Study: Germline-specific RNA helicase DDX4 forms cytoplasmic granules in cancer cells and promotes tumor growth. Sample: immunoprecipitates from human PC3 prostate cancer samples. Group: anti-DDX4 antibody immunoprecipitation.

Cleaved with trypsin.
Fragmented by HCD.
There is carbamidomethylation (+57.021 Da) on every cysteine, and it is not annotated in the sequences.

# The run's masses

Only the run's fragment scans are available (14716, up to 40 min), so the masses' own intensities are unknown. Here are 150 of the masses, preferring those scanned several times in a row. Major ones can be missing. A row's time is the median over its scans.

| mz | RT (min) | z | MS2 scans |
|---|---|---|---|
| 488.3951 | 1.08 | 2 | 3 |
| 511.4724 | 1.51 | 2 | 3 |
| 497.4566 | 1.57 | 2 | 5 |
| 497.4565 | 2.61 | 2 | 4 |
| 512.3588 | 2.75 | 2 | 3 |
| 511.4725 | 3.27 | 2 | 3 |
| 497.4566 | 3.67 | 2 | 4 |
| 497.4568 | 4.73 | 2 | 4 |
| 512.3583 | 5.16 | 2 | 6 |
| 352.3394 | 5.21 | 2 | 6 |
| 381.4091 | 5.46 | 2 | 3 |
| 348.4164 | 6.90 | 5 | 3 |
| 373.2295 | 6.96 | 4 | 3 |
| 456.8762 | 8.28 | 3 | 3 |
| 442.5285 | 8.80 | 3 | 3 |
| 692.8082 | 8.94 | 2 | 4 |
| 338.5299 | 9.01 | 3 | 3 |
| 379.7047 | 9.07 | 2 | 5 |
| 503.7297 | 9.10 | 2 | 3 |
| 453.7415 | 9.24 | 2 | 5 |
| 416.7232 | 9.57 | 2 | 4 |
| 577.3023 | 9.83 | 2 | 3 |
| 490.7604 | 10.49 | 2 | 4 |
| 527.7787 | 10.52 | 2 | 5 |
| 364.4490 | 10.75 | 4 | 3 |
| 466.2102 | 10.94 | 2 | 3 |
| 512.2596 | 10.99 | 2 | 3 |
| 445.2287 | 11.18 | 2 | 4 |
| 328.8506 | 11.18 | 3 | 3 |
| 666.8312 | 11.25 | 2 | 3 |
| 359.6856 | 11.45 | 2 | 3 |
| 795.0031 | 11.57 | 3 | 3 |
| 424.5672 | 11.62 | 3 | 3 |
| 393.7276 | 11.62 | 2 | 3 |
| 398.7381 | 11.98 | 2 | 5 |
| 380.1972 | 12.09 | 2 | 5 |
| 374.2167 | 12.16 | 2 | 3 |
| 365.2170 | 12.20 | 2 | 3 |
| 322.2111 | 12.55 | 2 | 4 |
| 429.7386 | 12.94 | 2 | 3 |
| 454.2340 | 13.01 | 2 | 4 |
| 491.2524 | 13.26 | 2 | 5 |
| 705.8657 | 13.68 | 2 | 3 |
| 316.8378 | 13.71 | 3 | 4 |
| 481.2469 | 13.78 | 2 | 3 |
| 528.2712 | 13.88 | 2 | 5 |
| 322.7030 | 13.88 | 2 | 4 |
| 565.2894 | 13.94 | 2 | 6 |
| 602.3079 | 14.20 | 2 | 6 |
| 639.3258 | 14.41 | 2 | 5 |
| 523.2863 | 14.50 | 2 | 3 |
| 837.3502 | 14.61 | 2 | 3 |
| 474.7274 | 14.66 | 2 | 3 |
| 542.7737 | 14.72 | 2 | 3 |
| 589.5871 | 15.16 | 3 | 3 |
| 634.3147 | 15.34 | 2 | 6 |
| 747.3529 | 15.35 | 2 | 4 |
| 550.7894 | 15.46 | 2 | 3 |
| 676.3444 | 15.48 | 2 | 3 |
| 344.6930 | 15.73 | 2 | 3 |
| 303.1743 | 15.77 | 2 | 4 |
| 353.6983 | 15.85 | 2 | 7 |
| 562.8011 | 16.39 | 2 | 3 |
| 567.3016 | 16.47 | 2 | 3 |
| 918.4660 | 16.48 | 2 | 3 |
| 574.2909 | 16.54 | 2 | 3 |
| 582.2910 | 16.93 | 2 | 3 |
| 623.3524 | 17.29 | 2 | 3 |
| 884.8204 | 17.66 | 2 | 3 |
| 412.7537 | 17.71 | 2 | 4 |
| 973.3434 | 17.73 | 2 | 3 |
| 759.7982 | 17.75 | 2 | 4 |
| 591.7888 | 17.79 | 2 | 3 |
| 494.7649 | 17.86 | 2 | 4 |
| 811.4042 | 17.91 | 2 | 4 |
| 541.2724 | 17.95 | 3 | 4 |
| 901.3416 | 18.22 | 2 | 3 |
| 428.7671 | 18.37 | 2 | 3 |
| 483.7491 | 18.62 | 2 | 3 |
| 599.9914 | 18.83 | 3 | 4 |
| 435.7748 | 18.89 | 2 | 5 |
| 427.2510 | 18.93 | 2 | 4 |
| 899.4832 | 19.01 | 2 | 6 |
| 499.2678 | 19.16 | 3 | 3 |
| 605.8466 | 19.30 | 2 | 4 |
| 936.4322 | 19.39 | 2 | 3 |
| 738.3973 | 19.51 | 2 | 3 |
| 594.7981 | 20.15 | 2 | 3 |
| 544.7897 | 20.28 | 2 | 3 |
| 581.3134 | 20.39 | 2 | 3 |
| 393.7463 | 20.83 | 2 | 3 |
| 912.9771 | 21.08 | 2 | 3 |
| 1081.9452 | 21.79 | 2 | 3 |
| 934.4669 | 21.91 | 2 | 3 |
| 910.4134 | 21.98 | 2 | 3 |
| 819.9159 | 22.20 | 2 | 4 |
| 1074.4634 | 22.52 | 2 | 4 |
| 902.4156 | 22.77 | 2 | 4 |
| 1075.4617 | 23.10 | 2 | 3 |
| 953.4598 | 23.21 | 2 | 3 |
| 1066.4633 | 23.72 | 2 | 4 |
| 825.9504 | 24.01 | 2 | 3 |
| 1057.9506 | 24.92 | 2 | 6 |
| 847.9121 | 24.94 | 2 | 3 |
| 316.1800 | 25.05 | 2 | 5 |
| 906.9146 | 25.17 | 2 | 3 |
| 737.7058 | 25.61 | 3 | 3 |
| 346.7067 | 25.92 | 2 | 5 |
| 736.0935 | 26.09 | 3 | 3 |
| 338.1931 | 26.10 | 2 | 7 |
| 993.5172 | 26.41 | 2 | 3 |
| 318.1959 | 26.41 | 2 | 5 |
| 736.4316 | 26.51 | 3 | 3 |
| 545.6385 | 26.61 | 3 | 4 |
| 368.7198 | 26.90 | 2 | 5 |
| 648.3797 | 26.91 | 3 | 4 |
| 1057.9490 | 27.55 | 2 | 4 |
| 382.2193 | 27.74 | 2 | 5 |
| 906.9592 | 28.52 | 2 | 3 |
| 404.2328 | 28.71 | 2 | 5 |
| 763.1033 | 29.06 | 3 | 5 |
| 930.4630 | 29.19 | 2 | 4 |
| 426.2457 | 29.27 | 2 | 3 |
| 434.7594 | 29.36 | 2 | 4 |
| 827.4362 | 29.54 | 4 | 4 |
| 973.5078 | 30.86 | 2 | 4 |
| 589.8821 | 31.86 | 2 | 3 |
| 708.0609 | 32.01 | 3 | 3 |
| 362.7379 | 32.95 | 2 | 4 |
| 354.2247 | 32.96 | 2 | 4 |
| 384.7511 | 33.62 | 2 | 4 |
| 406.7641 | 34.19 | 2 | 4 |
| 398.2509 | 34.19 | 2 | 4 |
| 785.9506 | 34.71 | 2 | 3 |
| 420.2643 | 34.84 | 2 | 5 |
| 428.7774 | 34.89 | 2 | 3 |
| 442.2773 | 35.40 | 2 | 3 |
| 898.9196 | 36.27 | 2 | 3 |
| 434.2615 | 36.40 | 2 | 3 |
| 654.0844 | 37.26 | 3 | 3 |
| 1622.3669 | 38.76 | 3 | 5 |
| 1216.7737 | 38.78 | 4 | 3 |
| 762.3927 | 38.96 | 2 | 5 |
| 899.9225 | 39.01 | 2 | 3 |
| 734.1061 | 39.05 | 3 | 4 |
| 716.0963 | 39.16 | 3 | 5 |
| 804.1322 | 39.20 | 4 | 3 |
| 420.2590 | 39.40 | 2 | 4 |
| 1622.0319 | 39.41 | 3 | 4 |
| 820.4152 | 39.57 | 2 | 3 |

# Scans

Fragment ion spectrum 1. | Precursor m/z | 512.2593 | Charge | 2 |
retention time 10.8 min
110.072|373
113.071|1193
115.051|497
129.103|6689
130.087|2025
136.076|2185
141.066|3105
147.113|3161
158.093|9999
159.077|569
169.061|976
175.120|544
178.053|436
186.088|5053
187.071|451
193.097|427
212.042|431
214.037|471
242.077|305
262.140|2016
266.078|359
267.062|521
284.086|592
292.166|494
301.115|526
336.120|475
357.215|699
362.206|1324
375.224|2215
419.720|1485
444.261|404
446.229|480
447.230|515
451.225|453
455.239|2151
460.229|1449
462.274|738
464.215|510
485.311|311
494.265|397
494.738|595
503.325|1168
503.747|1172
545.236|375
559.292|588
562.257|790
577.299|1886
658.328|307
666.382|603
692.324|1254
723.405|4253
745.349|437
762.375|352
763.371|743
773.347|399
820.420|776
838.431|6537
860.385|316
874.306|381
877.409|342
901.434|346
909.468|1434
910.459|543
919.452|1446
Match: NADGYKLDK, 0.99
Marked peaks:
  129.103 y1-H2O
  130.087 y1-NH3
  136.076 Imm-Y
  147.113 y1
  158.093 a2
  159.077 int(AD-CO)
  169.061 b2-NH3
  186.088 b2
  187.071 int(AD)
  262.140 y2
  284.086 b3-NH3
  292.166 int(YK)
  301.115 b3
  336.120 int(DGY)
  357.215 y3-H2O
  362.206 y6^2
  375.224 y3
  419.720 y7^2
  446.229 y8-H2O^2
  455.239 y8^2
  462.274 int(GYKL)
  464.215 int(DGYK)
  485.311 y4-H2O
  503.325 y4
  503.747 prec-NH3^2
  666.382 y5
  723.405 y6
  745.349 b7-NH3
  762.375 b7
  820.420 y7-H2O
  838.431 y7
  860.385 b8-NH3
  877.409 b8
  909.468 y8

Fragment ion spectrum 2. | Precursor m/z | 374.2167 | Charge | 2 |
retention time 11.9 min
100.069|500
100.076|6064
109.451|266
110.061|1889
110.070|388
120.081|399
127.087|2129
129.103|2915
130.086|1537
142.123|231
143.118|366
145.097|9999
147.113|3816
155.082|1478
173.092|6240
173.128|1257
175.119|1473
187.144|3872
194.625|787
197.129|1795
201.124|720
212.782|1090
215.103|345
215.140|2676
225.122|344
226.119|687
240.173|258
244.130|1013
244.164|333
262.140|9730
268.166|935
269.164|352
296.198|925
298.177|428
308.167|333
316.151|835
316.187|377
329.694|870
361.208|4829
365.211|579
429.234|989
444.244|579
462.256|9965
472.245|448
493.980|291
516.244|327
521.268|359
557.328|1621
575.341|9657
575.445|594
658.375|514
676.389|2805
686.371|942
Match: ATLTVDK, 0.99
Marked peaks:
  129.103 y1-H2O
  130.086 y1-NH3
  145.097 a2
  147.113 y1
  155.082 b2-H2O
  173.092 b2
  173.128 int(TV-CO)
  187.144 int(TL-CO)
  197.129 int(TL-H2O)
  201.124 int(TV)
  215.103 int(VD)
  215.140 int(TL)
  244.130 y2-H2O
  262.140 y2
  268.166 b3-H2O
  298.177 int(TLT-H2O)
  316.151 int(TVD)
  316.187 int(TLT)
  329.694 y6-H2O^2
  361.208 y3
  365.211 prec-H2O^2
  429.234 int(LTVD)
  444.244 y4-H2O
  462.256 y4
  557.328 y5-H2O
  575.341 y5
  658.375 y6-H2O
  676.389 y6

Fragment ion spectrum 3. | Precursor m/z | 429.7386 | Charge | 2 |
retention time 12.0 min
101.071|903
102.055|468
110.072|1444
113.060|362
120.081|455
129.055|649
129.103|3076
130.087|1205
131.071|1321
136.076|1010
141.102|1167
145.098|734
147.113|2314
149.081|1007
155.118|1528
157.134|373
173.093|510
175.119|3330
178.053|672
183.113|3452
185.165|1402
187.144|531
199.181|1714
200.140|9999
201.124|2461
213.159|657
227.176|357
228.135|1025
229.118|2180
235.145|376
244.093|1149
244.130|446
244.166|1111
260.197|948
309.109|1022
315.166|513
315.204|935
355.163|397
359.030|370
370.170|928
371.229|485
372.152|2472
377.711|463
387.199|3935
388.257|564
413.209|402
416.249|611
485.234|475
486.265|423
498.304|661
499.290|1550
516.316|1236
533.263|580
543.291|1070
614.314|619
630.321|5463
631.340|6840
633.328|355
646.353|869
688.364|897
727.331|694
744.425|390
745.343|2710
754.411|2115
Match: NIDQQIK, 0.99
Marked peaks:
  101.071 Imm-Q
  129.103 y1-H2O
  130.087 y1-NH3
  147.113 y1
  200.140 a2
  228.135 b2
  260.197 y2
  315.166 a3
  371.229 y3-NH3
  372.152 int(DQQ)
  388.257 y3
  485.234 int(IDQQ)
  498.304 y4-H2O
  499.290 y4-NH3
  516.316 y4
  614.314 y5-NH3
  631.340 y5
  744.425 y6

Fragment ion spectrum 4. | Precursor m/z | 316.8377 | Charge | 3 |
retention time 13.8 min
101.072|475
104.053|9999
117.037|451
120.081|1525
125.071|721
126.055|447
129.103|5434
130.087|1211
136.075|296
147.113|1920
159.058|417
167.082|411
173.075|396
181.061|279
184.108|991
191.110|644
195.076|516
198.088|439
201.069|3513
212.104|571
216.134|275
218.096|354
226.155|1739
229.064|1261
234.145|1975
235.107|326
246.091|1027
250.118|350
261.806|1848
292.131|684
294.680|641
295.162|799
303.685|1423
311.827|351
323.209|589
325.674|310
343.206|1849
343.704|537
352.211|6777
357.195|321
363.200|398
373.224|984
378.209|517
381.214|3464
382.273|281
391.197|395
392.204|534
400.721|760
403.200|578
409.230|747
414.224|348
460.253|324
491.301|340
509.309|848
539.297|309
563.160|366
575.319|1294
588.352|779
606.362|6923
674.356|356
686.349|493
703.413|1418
Match: MNPPKFSK, 0.99
Marked peaks:
  104.053 Imm-M
  120.081 Imm-F
  129.103 y1-H2O
  130.087 y1-NH3
  147.113 y1
  184.108 int(NP-CO)
  191.110 y3^2
  212.104 int(NP)
  216.134 y2-H2O
  218.096 a2
  226.155 int(PK)
  229.064 b2-NH3
  234.145 y2
  235.107 int(FS)
  246.091 b2
  294.680 y5-H2O^2
  303.685 y5^2
  323.209 int(PPK)
  343.206 y6-H2O^2
  352.211 y6^2
  363.200 y3-H2O
  373.224 int(PKF)
  381.214 y3
  400.721 y7-NH3^2
  409.230 y7^2
  460.253 int(PKFS)
  491.301 y4-H2O
  509.309 y4
  588.352 y5-H2O
  606.362 y5
  703.413 y6

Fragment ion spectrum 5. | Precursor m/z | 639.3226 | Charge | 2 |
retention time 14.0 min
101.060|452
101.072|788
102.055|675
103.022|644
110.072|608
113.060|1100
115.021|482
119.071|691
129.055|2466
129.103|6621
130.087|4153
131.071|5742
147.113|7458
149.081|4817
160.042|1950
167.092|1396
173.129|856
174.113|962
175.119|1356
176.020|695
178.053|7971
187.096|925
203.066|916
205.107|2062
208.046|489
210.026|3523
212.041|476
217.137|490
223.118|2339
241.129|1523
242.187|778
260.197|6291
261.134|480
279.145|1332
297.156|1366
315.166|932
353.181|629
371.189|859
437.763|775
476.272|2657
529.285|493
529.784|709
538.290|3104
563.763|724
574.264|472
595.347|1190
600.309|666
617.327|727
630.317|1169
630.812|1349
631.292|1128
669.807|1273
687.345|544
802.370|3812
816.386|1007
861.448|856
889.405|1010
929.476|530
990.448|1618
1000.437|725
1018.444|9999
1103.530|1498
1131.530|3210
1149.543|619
Match: SDQSRLDSELK, 0.99
Marked peaks:
  101.072 Imm-Q
  102.055 Imm-E
  129.103 y1-H2O
  130.087 y1-NH3
  147.113 y1
  203.066 b2
  242.187 y2-H2O
  260.197 y2
  476.272 y4
  529.285 y9-H2O^2
  529.784 y9-NH3^2
  538.290 y9^2
  574.264 b5
  630.317 prec-H2O^2
  630.812 prec-NH3^2
  687.345 b6
  802.370 b7
  889.405 b8
  990.448 a9
  1000.437 b9-H2O
  1018.444 b9
  1103.530 a10
  1131.530 b10

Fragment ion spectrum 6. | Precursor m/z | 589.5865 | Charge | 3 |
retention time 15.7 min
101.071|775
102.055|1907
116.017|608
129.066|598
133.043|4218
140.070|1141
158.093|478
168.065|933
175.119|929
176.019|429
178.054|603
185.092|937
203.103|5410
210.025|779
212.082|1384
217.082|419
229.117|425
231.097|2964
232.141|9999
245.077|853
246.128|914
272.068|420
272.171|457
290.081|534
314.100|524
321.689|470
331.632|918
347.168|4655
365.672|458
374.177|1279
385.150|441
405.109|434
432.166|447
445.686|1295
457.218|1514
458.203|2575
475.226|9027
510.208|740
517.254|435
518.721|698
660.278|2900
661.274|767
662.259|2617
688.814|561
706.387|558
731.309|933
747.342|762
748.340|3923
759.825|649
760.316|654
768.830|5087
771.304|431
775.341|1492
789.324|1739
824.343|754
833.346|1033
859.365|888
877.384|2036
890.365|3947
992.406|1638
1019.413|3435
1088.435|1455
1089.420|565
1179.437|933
Match: TECRDIDECLQN[Deamidated]GR, 0.99
Marked peaks:
  101.071 Imm-Q
  102.055 Imm-E
  133.043 Imm-C(cam)
  158.093 y1-NH3
  175.119 y1
  203.103 a2
  217.082 int(DE-CO)
  229.117 int(DI)
  231.097 b2
  232.141 y2
  245.077 int(DE)
  272.068 int(EC-H2O)
  290.081 int(EC)
  331.632 b5^2
  347.168 y3
  405.109 int(DEC)
  432.166 int(CRD)
  445.686 b7^2
  457.218 y4-H2O
  458.203 y4-NH3
  475.226 y4
  510.208 b8^2
  662.259 b5
  688.814 y11^2
  731.309 y6-NH3
  747.342 a6
  748.340 y6
  759.825 y12-H2O^2
  760.316 y12-NH3^2
  768.830 y12^2
  775.341 b6
  824.343 y13-H2O^2
  833.346 y13^2
  859.365 y7-H2O
  877.384 y7
  890.365 b7
  992.406 y8
  1019.413 b8
  1179.437 b9

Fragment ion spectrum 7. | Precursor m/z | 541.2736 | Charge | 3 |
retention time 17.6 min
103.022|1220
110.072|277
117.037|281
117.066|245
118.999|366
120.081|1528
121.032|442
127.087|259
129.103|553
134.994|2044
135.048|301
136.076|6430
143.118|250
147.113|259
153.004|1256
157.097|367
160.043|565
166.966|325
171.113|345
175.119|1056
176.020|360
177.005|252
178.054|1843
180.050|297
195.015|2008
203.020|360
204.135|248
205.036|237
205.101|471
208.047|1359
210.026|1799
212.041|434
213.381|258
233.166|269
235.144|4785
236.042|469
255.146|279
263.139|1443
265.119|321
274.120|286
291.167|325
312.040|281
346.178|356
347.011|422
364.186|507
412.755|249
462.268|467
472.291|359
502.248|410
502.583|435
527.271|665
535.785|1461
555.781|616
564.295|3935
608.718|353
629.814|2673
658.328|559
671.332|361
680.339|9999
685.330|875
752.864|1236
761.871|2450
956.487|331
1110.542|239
Match: VYTMGPPREELSSR, 0.99
Marked peaks:
  136.076 Imm-Y
  175.119 y1
  235.144 a2
  263.139 b2
  265.119 int(YT)
  346.178 b3-H2O
  364.186 b3
  462.268 y4
  527.271 y9-NH3^2
  535.785 y9^2
  555.781 y10-NH3^2
  564.295 y10^2
  629.814 y11^2
  671.332 y12-H2O^2
  680.339 y12^2
  752.864 y13-H2O^2
  761.871 y13^2
  956.487 y8-NH3

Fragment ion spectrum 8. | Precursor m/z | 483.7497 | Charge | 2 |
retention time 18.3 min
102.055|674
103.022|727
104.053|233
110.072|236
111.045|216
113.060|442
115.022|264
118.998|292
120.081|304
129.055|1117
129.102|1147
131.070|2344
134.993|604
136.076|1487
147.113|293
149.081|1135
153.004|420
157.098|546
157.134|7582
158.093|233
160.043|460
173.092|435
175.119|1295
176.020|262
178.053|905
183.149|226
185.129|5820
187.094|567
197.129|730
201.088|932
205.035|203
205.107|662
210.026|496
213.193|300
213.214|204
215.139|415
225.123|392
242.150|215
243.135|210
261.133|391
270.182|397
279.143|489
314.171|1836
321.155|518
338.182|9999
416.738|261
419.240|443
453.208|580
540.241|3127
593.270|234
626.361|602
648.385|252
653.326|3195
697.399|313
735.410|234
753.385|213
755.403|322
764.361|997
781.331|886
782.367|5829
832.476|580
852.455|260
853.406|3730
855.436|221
Match: LAELSDYR, 0.99
Marked peaks:
  102.055 Imm-E
  136.076 Imm-Y
  157.134 a2
  158.093 y1-NH3
  173.092 int(AE-CO)
  175.119 y1
  185.129 b2
  201.088 int(AE)
  215.139 int(EL-CO)
  225.123 int(EL-H2O)
  243.135 int(EL)
  314.171 b3
  321.155 y2-NH3
  338.182 y2
  453.208 y3
  540.241 y4
  653.326 y5
  764.361 y6-H2O
  782.367 y6
  853.406 y7

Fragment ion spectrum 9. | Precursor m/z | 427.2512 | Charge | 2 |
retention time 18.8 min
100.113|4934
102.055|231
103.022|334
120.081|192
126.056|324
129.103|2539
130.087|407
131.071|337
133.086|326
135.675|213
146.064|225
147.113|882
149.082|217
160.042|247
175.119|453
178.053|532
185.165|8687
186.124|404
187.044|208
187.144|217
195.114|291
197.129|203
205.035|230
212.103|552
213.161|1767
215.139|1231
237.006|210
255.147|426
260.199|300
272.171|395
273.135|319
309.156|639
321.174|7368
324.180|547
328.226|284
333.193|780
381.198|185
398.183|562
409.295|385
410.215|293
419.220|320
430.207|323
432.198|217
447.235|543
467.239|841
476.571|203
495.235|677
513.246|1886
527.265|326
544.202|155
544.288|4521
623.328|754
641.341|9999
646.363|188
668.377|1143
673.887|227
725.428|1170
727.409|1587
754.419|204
Match: VLPPNWK, 0.99
Marked peaks:
  129.103 y1-H2O
  130.087 y1-NH3
  147.113 y1
  185.165 a2
  195.114 int(PP)
  212.103 int(PN)
  213.161 b2
  309.156 int(PPN)
  321.174 y5^2
  333.193 y2
  398.183 int(PNW)
  430.207 y3-NH3
  447.235 y3
  495.235 int(PPNW)
  527.265 y4-NH3
  544.288 y4
  641.341 y5
  754.419 y6

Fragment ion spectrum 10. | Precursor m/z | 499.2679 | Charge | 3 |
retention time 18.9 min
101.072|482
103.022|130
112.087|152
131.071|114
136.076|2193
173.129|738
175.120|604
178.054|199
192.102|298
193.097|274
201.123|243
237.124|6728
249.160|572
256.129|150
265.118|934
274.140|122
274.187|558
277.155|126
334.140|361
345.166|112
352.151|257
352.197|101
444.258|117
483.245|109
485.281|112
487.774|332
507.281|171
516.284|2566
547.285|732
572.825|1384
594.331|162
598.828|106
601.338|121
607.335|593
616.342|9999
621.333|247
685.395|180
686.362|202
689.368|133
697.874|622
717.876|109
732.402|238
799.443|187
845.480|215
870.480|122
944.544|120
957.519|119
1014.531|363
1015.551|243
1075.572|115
Match: TYSLGSALRPSTSR, 0.99
Marked peaks:
  112.087 Imm-R-NH3
  136.076 Imm-Y
  173.129 int(SL-CO)
  175.120 y1
  201.123 int(SL)
  237.124 a2
  265.118 b2
  334.140 b3-H2O
  352.151 b3
  352.197 y6^2
  444.258 y8^2
  487.774 y9^2
  507.281 y10-H2O^2
  516.284 y10^2
  547.285 y5
  572.825 y11^2
  607.335 y12-H2O^2
  616.342 y12^2
  686.362 y6-NH3
  689.368 y13-NH3^2
  697.874 y13^2
  799.443 y7-NH3
  870.480 y8-NH3
  957.519 y9-NH3
  1014.531 y10-NH3

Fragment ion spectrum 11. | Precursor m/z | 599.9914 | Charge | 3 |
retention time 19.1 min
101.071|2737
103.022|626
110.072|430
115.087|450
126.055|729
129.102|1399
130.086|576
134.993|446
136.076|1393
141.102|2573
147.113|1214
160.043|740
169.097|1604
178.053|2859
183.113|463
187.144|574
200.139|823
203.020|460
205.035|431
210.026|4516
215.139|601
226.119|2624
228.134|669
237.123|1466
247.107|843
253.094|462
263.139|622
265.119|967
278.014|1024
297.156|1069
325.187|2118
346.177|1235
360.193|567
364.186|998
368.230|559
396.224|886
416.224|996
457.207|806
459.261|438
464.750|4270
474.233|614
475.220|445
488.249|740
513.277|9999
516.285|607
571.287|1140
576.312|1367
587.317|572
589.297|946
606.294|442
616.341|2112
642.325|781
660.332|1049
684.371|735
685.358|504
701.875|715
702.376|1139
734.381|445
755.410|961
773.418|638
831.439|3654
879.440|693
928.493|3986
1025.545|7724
Match: APQVYTIPPPKEQMAK, 0.99
Marked peaks:
  101.071 Imm-Q
  129.102 y1-H2O
  130.086 y1-NH3
  136.076 Imm-Y
  141.102 a2
  147.113 y1
  169.097 b2
  187.144 int(TI-CO)
  200.139 y2-H2O
  215.139 int(TI)
  226.119 int(PQ)
  228.134 int(QV)
  237.123 int(YT-CO)
  247.107 int(YT-H2O)
  263.139 int(VY)
  265.119 int(YT)
  297.156 b3
  325.187 int(PQV)
  346.177 int(VYT-H2O)
  364.186 int(VYT)
  368.230 a4
  396.224 b4
  416.224 y7^2
  464.750 y8^2
  488.249 int(PQVY)
  513.277 y9^2
  576.312 y15^3
  589.297 int(PQVYT)
  606.294 y5
  642.325 b6-H2O
  660.332 b6
  701.875 y12^2
  702.376 y12^2 iso1
  734.381 y6
  755.410 b7-H2O
  773.418 b7
  831.439 y7
  928.493 y8
  1025.545 y9

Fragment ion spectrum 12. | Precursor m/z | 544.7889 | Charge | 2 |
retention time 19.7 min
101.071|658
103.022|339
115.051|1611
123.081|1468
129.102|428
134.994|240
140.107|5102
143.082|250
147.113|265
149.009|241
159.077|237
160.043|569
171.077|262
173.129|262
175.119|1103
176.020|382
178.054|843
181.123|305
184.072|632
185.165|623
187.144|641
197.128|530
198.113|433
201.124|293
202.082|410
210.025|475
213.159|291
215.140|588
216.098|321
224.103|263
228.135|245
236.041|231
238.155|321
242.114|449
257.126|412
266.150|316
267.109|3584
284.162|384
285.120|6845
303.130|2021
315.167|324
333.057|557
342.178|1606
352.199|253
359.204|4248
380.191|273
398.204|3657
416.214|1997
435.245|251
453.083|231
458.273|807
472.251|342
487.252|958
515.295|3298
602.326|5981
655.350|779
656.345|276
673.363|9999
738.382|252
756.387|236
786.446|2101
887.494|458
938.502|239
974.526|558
Match: [Carbamyl]-ASTLASGVPSR, 0.90
Marked peaks:
  115.051 b1
  159.077 int(AS)
  175.119 y1
  184.072 b2-H2O
  187.144 int(TL-CO)
  197.128 int(VP)
  202.082 b2
  215.140 int(TL)
  216.098 int(ASG)
  266.150 int(VPS-H2O)
  284.162 int(VPS)
  285.120 b3-H2O
  303.130 b3
  315.167 int(ASGV)
  342.178 y3-NH3
  359.204 y3
  398.204 b4-H2O
  416.214 b4
  435.245 y9-H2O^2
  458.273 y4
  487.252 b5
  515.295 y5
  602.326 y6
  655.350 y7-H2O
  673.363 y7
  786.446 y8
  887.494 y9
  974.526 y10

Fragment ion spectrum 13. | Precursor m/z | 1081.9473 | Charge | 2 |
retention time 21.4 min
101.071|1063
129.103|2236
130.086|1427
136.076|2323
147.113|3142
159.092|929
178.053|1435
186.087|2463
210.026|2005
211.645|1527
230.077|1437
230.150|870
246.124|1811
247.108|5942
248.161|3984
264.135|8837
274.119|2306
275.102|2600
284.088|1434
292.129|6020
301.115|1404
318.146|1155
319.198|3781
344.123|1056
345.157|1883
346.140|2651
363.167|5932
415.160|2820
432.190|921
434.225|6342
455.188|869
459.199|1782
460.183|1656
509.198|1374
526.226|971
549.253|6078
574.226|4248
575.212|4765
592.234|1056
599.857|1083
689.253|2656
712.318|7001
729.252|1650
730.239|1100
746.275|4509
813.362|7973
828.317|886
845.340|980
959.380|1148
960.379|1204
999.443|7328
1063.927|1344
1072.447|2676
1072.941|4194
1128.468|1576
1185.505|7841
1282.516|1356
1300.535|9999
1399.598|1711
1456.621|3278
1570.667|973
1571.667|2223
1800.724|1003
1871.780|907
Match: QYANDN[Deamidated]GVDGEWTYDDATK, 0.80 / QYANDNGVDGEWTYDDATK at M+1, 0.15
The extra dalton could be deamidation or an isotope peak.
Marked peaks under the best match:
  101.071 a1
  129.103 y1-H2O
  130.086 y1-NH3
  136.076 Imm-Y
  147.113 y1
  159.092 Imm-W
  186.087 int(AN)
  230.077 int(ND)
  230.150 y2-H2O
  248.161 y2
  264.135 a2
  274.119 b2-H2O
  275.102 b2-NH3
  292.129 b2
  301.115 int(AND)
  319.198 y3
  345.157 b3-H2O
  346.140 b3-NH3
  363.167 b3
  434.225 y4
  459.199 b4-H2O
  460.183 b4-NH3
  549.253 y5
  574.226 b5-H2O
  575.212 b5-NH3
  592.234 b5
  689.253 b6-H2O
  712.318 y6
  746.275 b7-H2O
  813.362 y7
  845.340 b8-H2O
  960.379 b9-H2O
  999.443 y8
  1072.941 prec-H2O^2
  1185.505 y10
  1282.516 y11-H2O
  1300.535 y11
  1399.598 y12
  1456.621 y13
  1571.667 y14
  1800.724 y16

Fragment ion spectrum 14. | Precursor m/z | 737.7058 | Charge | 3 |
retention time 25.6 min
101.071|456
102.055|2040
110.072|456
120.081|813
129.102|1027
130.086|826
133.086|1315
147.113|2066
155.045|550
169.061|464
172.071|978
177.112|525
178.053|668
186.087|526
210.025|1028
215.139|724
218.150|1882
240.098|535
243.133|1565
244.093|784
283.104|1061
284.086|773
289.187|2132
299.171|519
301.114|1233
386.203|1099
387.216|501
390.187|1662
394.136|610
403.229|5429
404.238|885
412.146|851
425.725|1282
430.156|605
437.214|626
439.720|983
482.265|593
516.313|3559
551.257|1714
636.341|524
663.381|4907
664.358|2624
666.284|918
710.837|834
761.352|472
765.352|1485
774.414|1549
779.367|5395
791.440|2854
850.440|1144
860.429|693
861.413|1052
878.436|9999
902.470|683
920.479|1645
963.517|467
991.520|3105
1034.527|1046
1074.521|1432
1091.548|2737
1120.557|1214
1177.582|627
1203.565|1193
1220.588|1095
Match: LGEHNIDVLEGNEQFINAAK, 0.99
Marked peaks:
  101.071 Imm-Q
  102.055 Imm-E
  110.072 Imm-H
  120.081 Imm-F
  129.102 y1-H2O
  130.086 y1-NH3
  147.113 y1
  172.071 int(GN)
  186.087 int(NA)
  215.139 int(LE-CO)
  218.150 y2
  243.133 int(LE)
  244.093 int(NE)
  283.104 int(EGN-H2O)
  289.187 y3
  299.171 int(INA)
  301.114 int(EGN)
  386.203 y4-NH3
  390.187 b7^2
  403.229 y4
  430.156 int(EGNE)
  437.214 b4
  439.720 b8^2
  516.313 y5
  551.257 b5
  663.381 y6
  710.837 b13^2
  761.352 b7-H2O
  774.414 y7-NH3
  779.367 b7
  791.440 y7
  850.440 a8
  860.429 b8-H2O
  861.413 b8-NH3
  878.436 b8
  902.470 y8-H2O
  920.479 y8
  991.520 b9
  1034.527 y9
  1074.521 y10-NH3
  1091.548 y10
  1120.557 b10
  1177.582 b11
  1203.565 y11-NH3
  1220.588 y11

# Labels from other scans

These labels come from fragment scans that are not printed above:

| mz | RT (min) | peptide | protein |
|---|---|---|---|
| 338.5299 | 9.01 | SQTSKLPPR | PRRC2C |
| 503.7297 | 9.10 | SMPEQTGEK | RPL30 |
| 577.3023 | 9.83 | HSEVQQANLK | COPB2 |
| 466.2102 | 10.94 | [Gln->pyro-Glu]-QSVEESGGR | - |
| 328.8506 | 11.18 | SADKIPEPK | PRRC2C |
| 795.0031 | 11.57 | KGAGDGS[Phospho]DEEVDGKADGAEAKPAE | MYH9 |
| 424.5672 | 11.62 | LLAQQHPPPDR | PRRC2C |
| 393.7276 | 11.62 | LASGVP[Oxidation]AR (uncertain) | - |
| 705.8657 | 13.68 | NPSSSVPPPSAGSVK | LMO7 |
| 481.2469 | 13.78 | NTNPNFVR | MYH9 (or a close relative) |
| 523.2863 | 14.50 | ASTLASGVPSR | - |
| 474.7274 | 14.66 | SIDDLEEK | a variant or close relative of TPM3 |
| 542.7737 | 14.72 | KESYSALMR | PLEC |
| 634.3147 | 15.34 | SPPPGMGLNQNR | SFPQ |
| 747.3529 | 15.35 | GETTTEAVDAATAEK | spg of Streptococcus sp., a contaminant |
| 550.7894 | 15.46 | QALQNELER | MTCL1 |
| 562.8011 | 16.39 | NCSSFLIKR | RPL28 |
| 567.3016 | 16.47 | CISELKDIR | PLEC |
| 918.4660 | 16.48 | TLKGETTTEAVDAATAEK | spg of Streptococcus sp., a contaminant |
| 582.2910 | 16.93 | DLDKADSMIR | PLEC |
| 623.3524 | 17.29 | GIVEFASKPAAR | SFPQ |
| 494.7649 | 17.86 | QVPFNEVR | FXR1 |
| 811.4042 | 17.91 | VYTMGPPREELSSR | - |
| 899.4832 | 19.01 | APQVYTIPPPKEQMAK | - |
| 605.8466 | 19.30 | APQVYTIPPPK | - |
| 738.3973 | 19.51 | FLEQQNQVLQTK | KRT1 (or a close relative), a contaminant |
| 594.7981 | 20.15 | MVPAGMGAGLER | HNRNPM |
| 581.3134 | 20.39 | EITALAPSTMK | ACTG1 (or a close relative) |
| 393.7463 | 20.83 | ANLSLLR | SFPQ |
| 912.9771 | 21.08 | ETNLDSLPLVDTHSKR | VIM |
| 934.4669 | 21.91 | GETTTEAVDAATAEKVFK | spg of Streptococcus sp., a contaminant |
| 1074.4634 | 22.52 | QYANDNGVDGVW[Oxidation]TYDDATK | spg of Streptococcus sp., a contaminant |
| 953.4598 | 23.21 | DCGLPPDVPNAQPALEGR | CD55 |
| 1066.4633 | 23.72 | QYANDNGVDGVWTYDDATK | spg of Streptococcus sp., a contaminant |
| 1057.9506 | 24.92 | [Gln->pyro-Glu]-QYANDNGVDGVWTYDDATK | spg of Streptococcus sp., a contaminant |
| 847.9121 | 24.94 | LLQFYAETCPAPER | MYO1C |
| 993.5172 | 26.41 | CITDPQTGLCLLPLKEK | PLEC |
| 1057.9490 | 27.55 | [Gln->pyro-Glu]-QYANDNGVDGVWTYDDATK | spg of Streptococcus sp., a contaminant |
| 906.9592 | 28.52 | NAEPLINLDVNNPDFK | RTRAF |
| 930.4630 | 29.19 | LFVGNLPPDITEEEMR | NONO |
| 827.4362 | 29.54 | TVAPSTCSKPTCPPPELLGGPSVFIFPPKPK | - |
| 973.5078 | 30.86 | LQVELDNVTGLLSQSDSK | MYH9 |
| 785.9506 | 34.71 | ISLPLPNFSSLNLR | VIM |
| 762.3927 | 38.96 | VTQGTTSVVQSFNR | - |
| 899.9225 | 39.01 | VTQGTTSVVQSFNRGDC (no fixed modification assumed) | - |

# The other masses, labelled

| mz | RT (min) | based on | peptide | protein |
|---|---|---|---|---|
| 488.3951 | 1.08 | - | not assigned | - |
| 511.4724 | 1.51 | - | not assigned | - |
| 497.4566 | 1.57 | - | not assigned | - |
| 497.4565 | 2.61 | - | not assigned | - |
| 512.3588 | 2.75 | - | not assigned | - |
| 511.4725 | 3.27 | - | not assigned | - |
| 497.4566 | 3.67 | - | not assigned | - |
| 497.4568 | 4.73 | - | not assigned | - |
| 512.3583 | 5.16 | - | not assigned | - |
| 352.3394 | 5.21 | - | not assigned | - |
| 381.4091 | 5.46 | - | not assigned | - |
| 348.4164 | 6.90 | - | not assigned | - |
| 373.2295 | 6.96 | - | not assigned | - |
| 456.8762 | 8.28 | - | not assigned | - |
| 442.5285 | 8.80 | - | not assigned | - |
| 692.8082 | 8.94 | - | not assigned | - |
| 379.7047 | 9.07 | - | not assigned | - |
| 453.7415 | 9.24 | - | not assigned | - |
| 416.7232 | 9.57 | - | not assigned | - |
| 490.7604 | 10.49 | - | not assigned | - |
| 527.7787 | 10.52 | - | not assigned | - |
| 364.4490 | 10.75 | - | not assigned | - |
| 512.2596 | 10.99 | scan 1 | NADGYKLDK | EIF3B |
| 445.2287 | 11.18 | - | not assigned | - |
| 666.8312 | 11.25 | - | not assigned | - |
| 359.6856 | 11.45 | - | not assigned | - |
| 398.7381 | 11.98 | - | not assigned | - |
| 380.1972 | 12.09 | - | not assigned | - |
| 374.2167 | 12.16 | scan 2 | ATLTVDK | - |
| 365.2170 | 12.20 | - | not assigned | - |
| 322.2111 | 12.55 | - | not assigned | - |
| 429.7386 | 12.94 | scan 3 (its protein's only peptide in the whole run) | NIDQQIK | PRPF38B (rests on one peptide) |
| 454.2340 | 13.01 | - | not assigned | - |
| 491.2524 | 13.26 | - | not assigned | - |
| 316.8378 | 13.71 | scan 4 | MNPPKFSK | MYH9 (or a close relative) |
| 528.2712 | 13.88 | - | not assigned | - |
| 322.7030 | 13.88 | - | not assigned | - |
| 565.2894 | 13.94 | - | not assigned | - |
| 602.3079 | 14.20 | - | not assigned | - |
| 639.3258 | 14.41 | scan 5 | SDQSRLDSELK | KRT1 (or a close relative), a contaminant |
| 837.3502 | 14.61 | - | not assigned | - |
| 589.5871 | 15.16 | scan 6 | TECRDIDECLQN[Deamidated]GR | FBN1 |
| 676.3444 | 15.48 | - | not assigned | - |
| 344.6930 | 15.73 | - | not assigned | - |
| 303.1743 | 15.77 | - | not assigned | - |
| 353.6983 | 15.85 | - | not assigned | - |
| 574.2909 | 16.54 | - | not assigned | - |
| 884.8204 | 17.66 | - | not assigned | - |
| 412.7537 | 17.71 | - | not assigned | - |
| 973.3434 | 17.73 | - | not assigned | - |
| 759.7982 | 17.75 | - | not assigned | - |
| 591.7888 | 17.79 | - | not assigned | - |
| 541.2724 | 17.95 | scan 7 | VYTMGPPREELSSR | - |
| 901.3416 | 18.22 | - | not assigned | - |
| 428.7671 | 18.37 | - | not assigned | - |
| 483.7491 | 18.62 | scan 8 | LAELSDYR | RBM14 |
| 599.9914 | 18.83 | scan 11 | APQVYTIPPPKEQMAK | - |
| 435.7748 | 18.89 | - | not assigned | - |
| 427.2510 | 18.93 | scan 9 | VLPPNWK | RPS13 (or a close relative) |
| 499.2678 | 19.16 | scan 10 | TYSLGSALRPSTSR | VIM |
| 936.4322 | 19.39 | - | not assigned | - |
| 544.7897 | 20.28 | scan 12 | [Carbamyl]-ASTLASGVPSR | - |
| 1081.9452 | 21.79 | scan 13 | QYANDN[Deamidated]GVDGEWTYDDATK (uncertain) | spg of Streptococcus sp., a contaminant |
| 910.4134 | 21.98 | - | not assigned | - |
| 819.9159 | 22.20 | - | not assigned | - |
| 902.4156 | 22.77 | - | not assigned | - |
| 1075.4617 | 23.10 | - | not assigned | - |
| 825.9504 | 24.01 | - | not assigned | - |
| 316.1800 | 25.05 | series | likely an ethoxylated polymer, in a series 44.026 Da apart in neutral mass | - |
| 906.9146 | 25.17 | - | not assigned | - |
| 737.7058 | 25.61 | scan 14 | LGEHNIDVLEGNEQFINAAK | Trypsin (P00761) of Sus scrofa, a contaminant |
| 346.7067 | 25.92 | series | likely an ethoxylated polymer, in a series 44.026 Da apart in neutral mass | - |
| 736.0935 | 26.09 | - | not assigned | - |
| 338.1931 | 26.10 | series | likely an ethoxylated polymer, in a series 44.026 Da apart in neutral mass | - |
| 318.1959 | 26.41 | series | likely an ethoxylated polymer, in a series 44.026 Da apart in neutral mass | - |
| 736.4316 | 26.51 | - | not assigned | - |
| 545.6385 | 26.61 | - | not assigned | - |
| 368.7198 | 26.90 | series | likely an ethoxylated polymer, in a series 44.026 Da apart in neutral mass | - |
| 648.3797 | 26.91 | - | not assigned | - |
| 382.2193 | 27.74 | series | likely an ethoxylated polymer, in a series 44.026 Da apart in neutral mass | - |
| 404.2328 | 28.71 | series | likely an ethoxylated polymer, in a series 44.026 Da apart in neutral mass | - |
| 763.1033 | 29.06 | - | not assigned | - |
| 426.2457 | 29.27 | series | likely an ethoxylated polymer, in a series 44.026 Da apart in neutral mass | - |
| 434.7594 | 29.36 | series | likely an ethoxylated polymer, in a series 44.026 Da apart in neutral mass | - |
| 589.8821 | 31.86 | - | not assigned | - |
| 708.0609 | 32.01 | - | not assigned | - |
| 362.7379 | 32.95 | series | likely an ethoxylated polymer, in a series 44.026 Da apart in neutral mass | - |
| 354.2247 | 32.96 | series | likely an ethoxylated polymer, in a series 44.026 Da apart in neutral mass | - |
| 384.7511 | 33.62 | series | likely an ethoxylated polymer, in a series 44.026 Da apart in neutral mass | - |
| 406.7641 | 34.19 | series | likely an ethoxylated polymer, in a series 44.026 Da apart in neutral mass | - |
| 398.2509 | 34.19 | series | likely an ethoxylated polymer, in a series 44.026 Da apart in neutral mass | - |
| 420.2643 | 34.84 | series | likely an ethoxylated polymer, in a series 44.026 Da apart in neutral mass | - |
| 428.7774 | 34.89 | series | likely an ethoxylated polymer, in a series 44.026 Da apart in neutral mass | - |
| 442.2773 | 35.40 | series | likely an ethoxylated polymer, in a series 44.026 Da apart in neutral mass | - |
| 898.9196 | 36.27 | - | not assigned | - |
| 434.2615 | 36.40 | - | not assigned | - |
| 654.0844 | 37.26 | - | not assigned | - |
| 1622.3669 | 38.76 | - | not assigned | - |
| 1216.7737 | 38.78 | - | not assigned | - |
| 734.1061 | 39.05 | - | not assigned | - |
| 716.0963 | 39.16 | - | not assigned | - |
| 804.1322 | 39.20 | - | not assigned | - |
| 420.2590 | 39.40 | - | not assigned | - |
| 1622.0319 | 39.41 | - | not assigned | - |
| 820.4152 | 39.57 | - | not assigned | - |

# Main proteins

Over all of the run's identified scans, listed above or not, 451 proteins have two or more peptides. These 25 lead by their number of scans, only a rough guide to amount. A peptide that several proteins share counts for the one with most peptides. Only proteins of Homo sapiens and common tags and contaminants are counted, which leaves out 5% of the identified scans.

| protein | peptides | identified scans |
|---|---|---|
| Myosin-9 (MYH9, P35579) | 171 | 361 |
| Plectin (PLEC, Q15149) | 251 | 352 |
| Vimentin (VIM, P08670) | 67 | 162 |
| Splicing factor, proline- and glutamine-rich (SFPQ, P23246) | 60 | 152 |
| Protein PRRC2C (PRRC2C, Q9Y520) | 85 | 140 |
| Non-POU domain-containing octamer-binding protein (NONO, Q15233) | 47 | 134 |
| Fibrillin-1 (FBN1, P35555) | 67 | 115 |
| Immunoglobulin G-binding protein G (spg, P06654, Streptococcus sp.), a common contaminant | 24 | 92 |
| LIM domain only protein 7 (LMO7, Q8WWI1) | 56 | 76 |
| Actin, cytoplasmic 2 (ACTG1, P63261) | 28 | 65 |
| Keratin, type II cytoskeletal 1 (KRT1, P04264), a common contaminant | 37 | 61 |
| Keratin, type I cytoskeletal 10 (KRT10, P13645), a common contaminant | 34 | 55 |
| Trypsin (P00761, Sus scrofa), a common contaminant | 8 | 55 |
| Hornerin (HRNR, Q86YZ3), a common contaminant | 26 | 54 |
| Eukaryotic translation initiation factor 3 subunit A (EIF3A, Q14152) | 41 | 50 |
| Ribosome-binding protein 1 (RRBP1, Q9P2E9) | 32 | 46 |
| RNA-binding protein 14 (RBM14, Q96PK6) | 28 | 46 |
| Isoform 2 of Tropomyosin alpha-3 chain (TPM3, P06753-2) | 31 | 43 |
| Large ribosomal subunit protein uL4 (RPL4, P36578) | 25 | 42 |
| Disks large homolog 5 (DLG5, Q8TDM6) | 34 | 41 |
| RNA-binding motif protein, X chromosome (RBMX, P38159) | 31 | 41 |
| RNA-binding protein FXR1 (FXR1, P51114) | 26 | 39 |
| Polyadenylate-binding protein 1 (PABPC1, P11940) | 26 | 39 |
| Heterogeneous nuclear ribonucleoprotein M (HNRNPM, P52272) | 28 | 38 |
| Probable ATP-dependent RNA helicase DDX5 (DDX5, P17844) | 27 | 36 |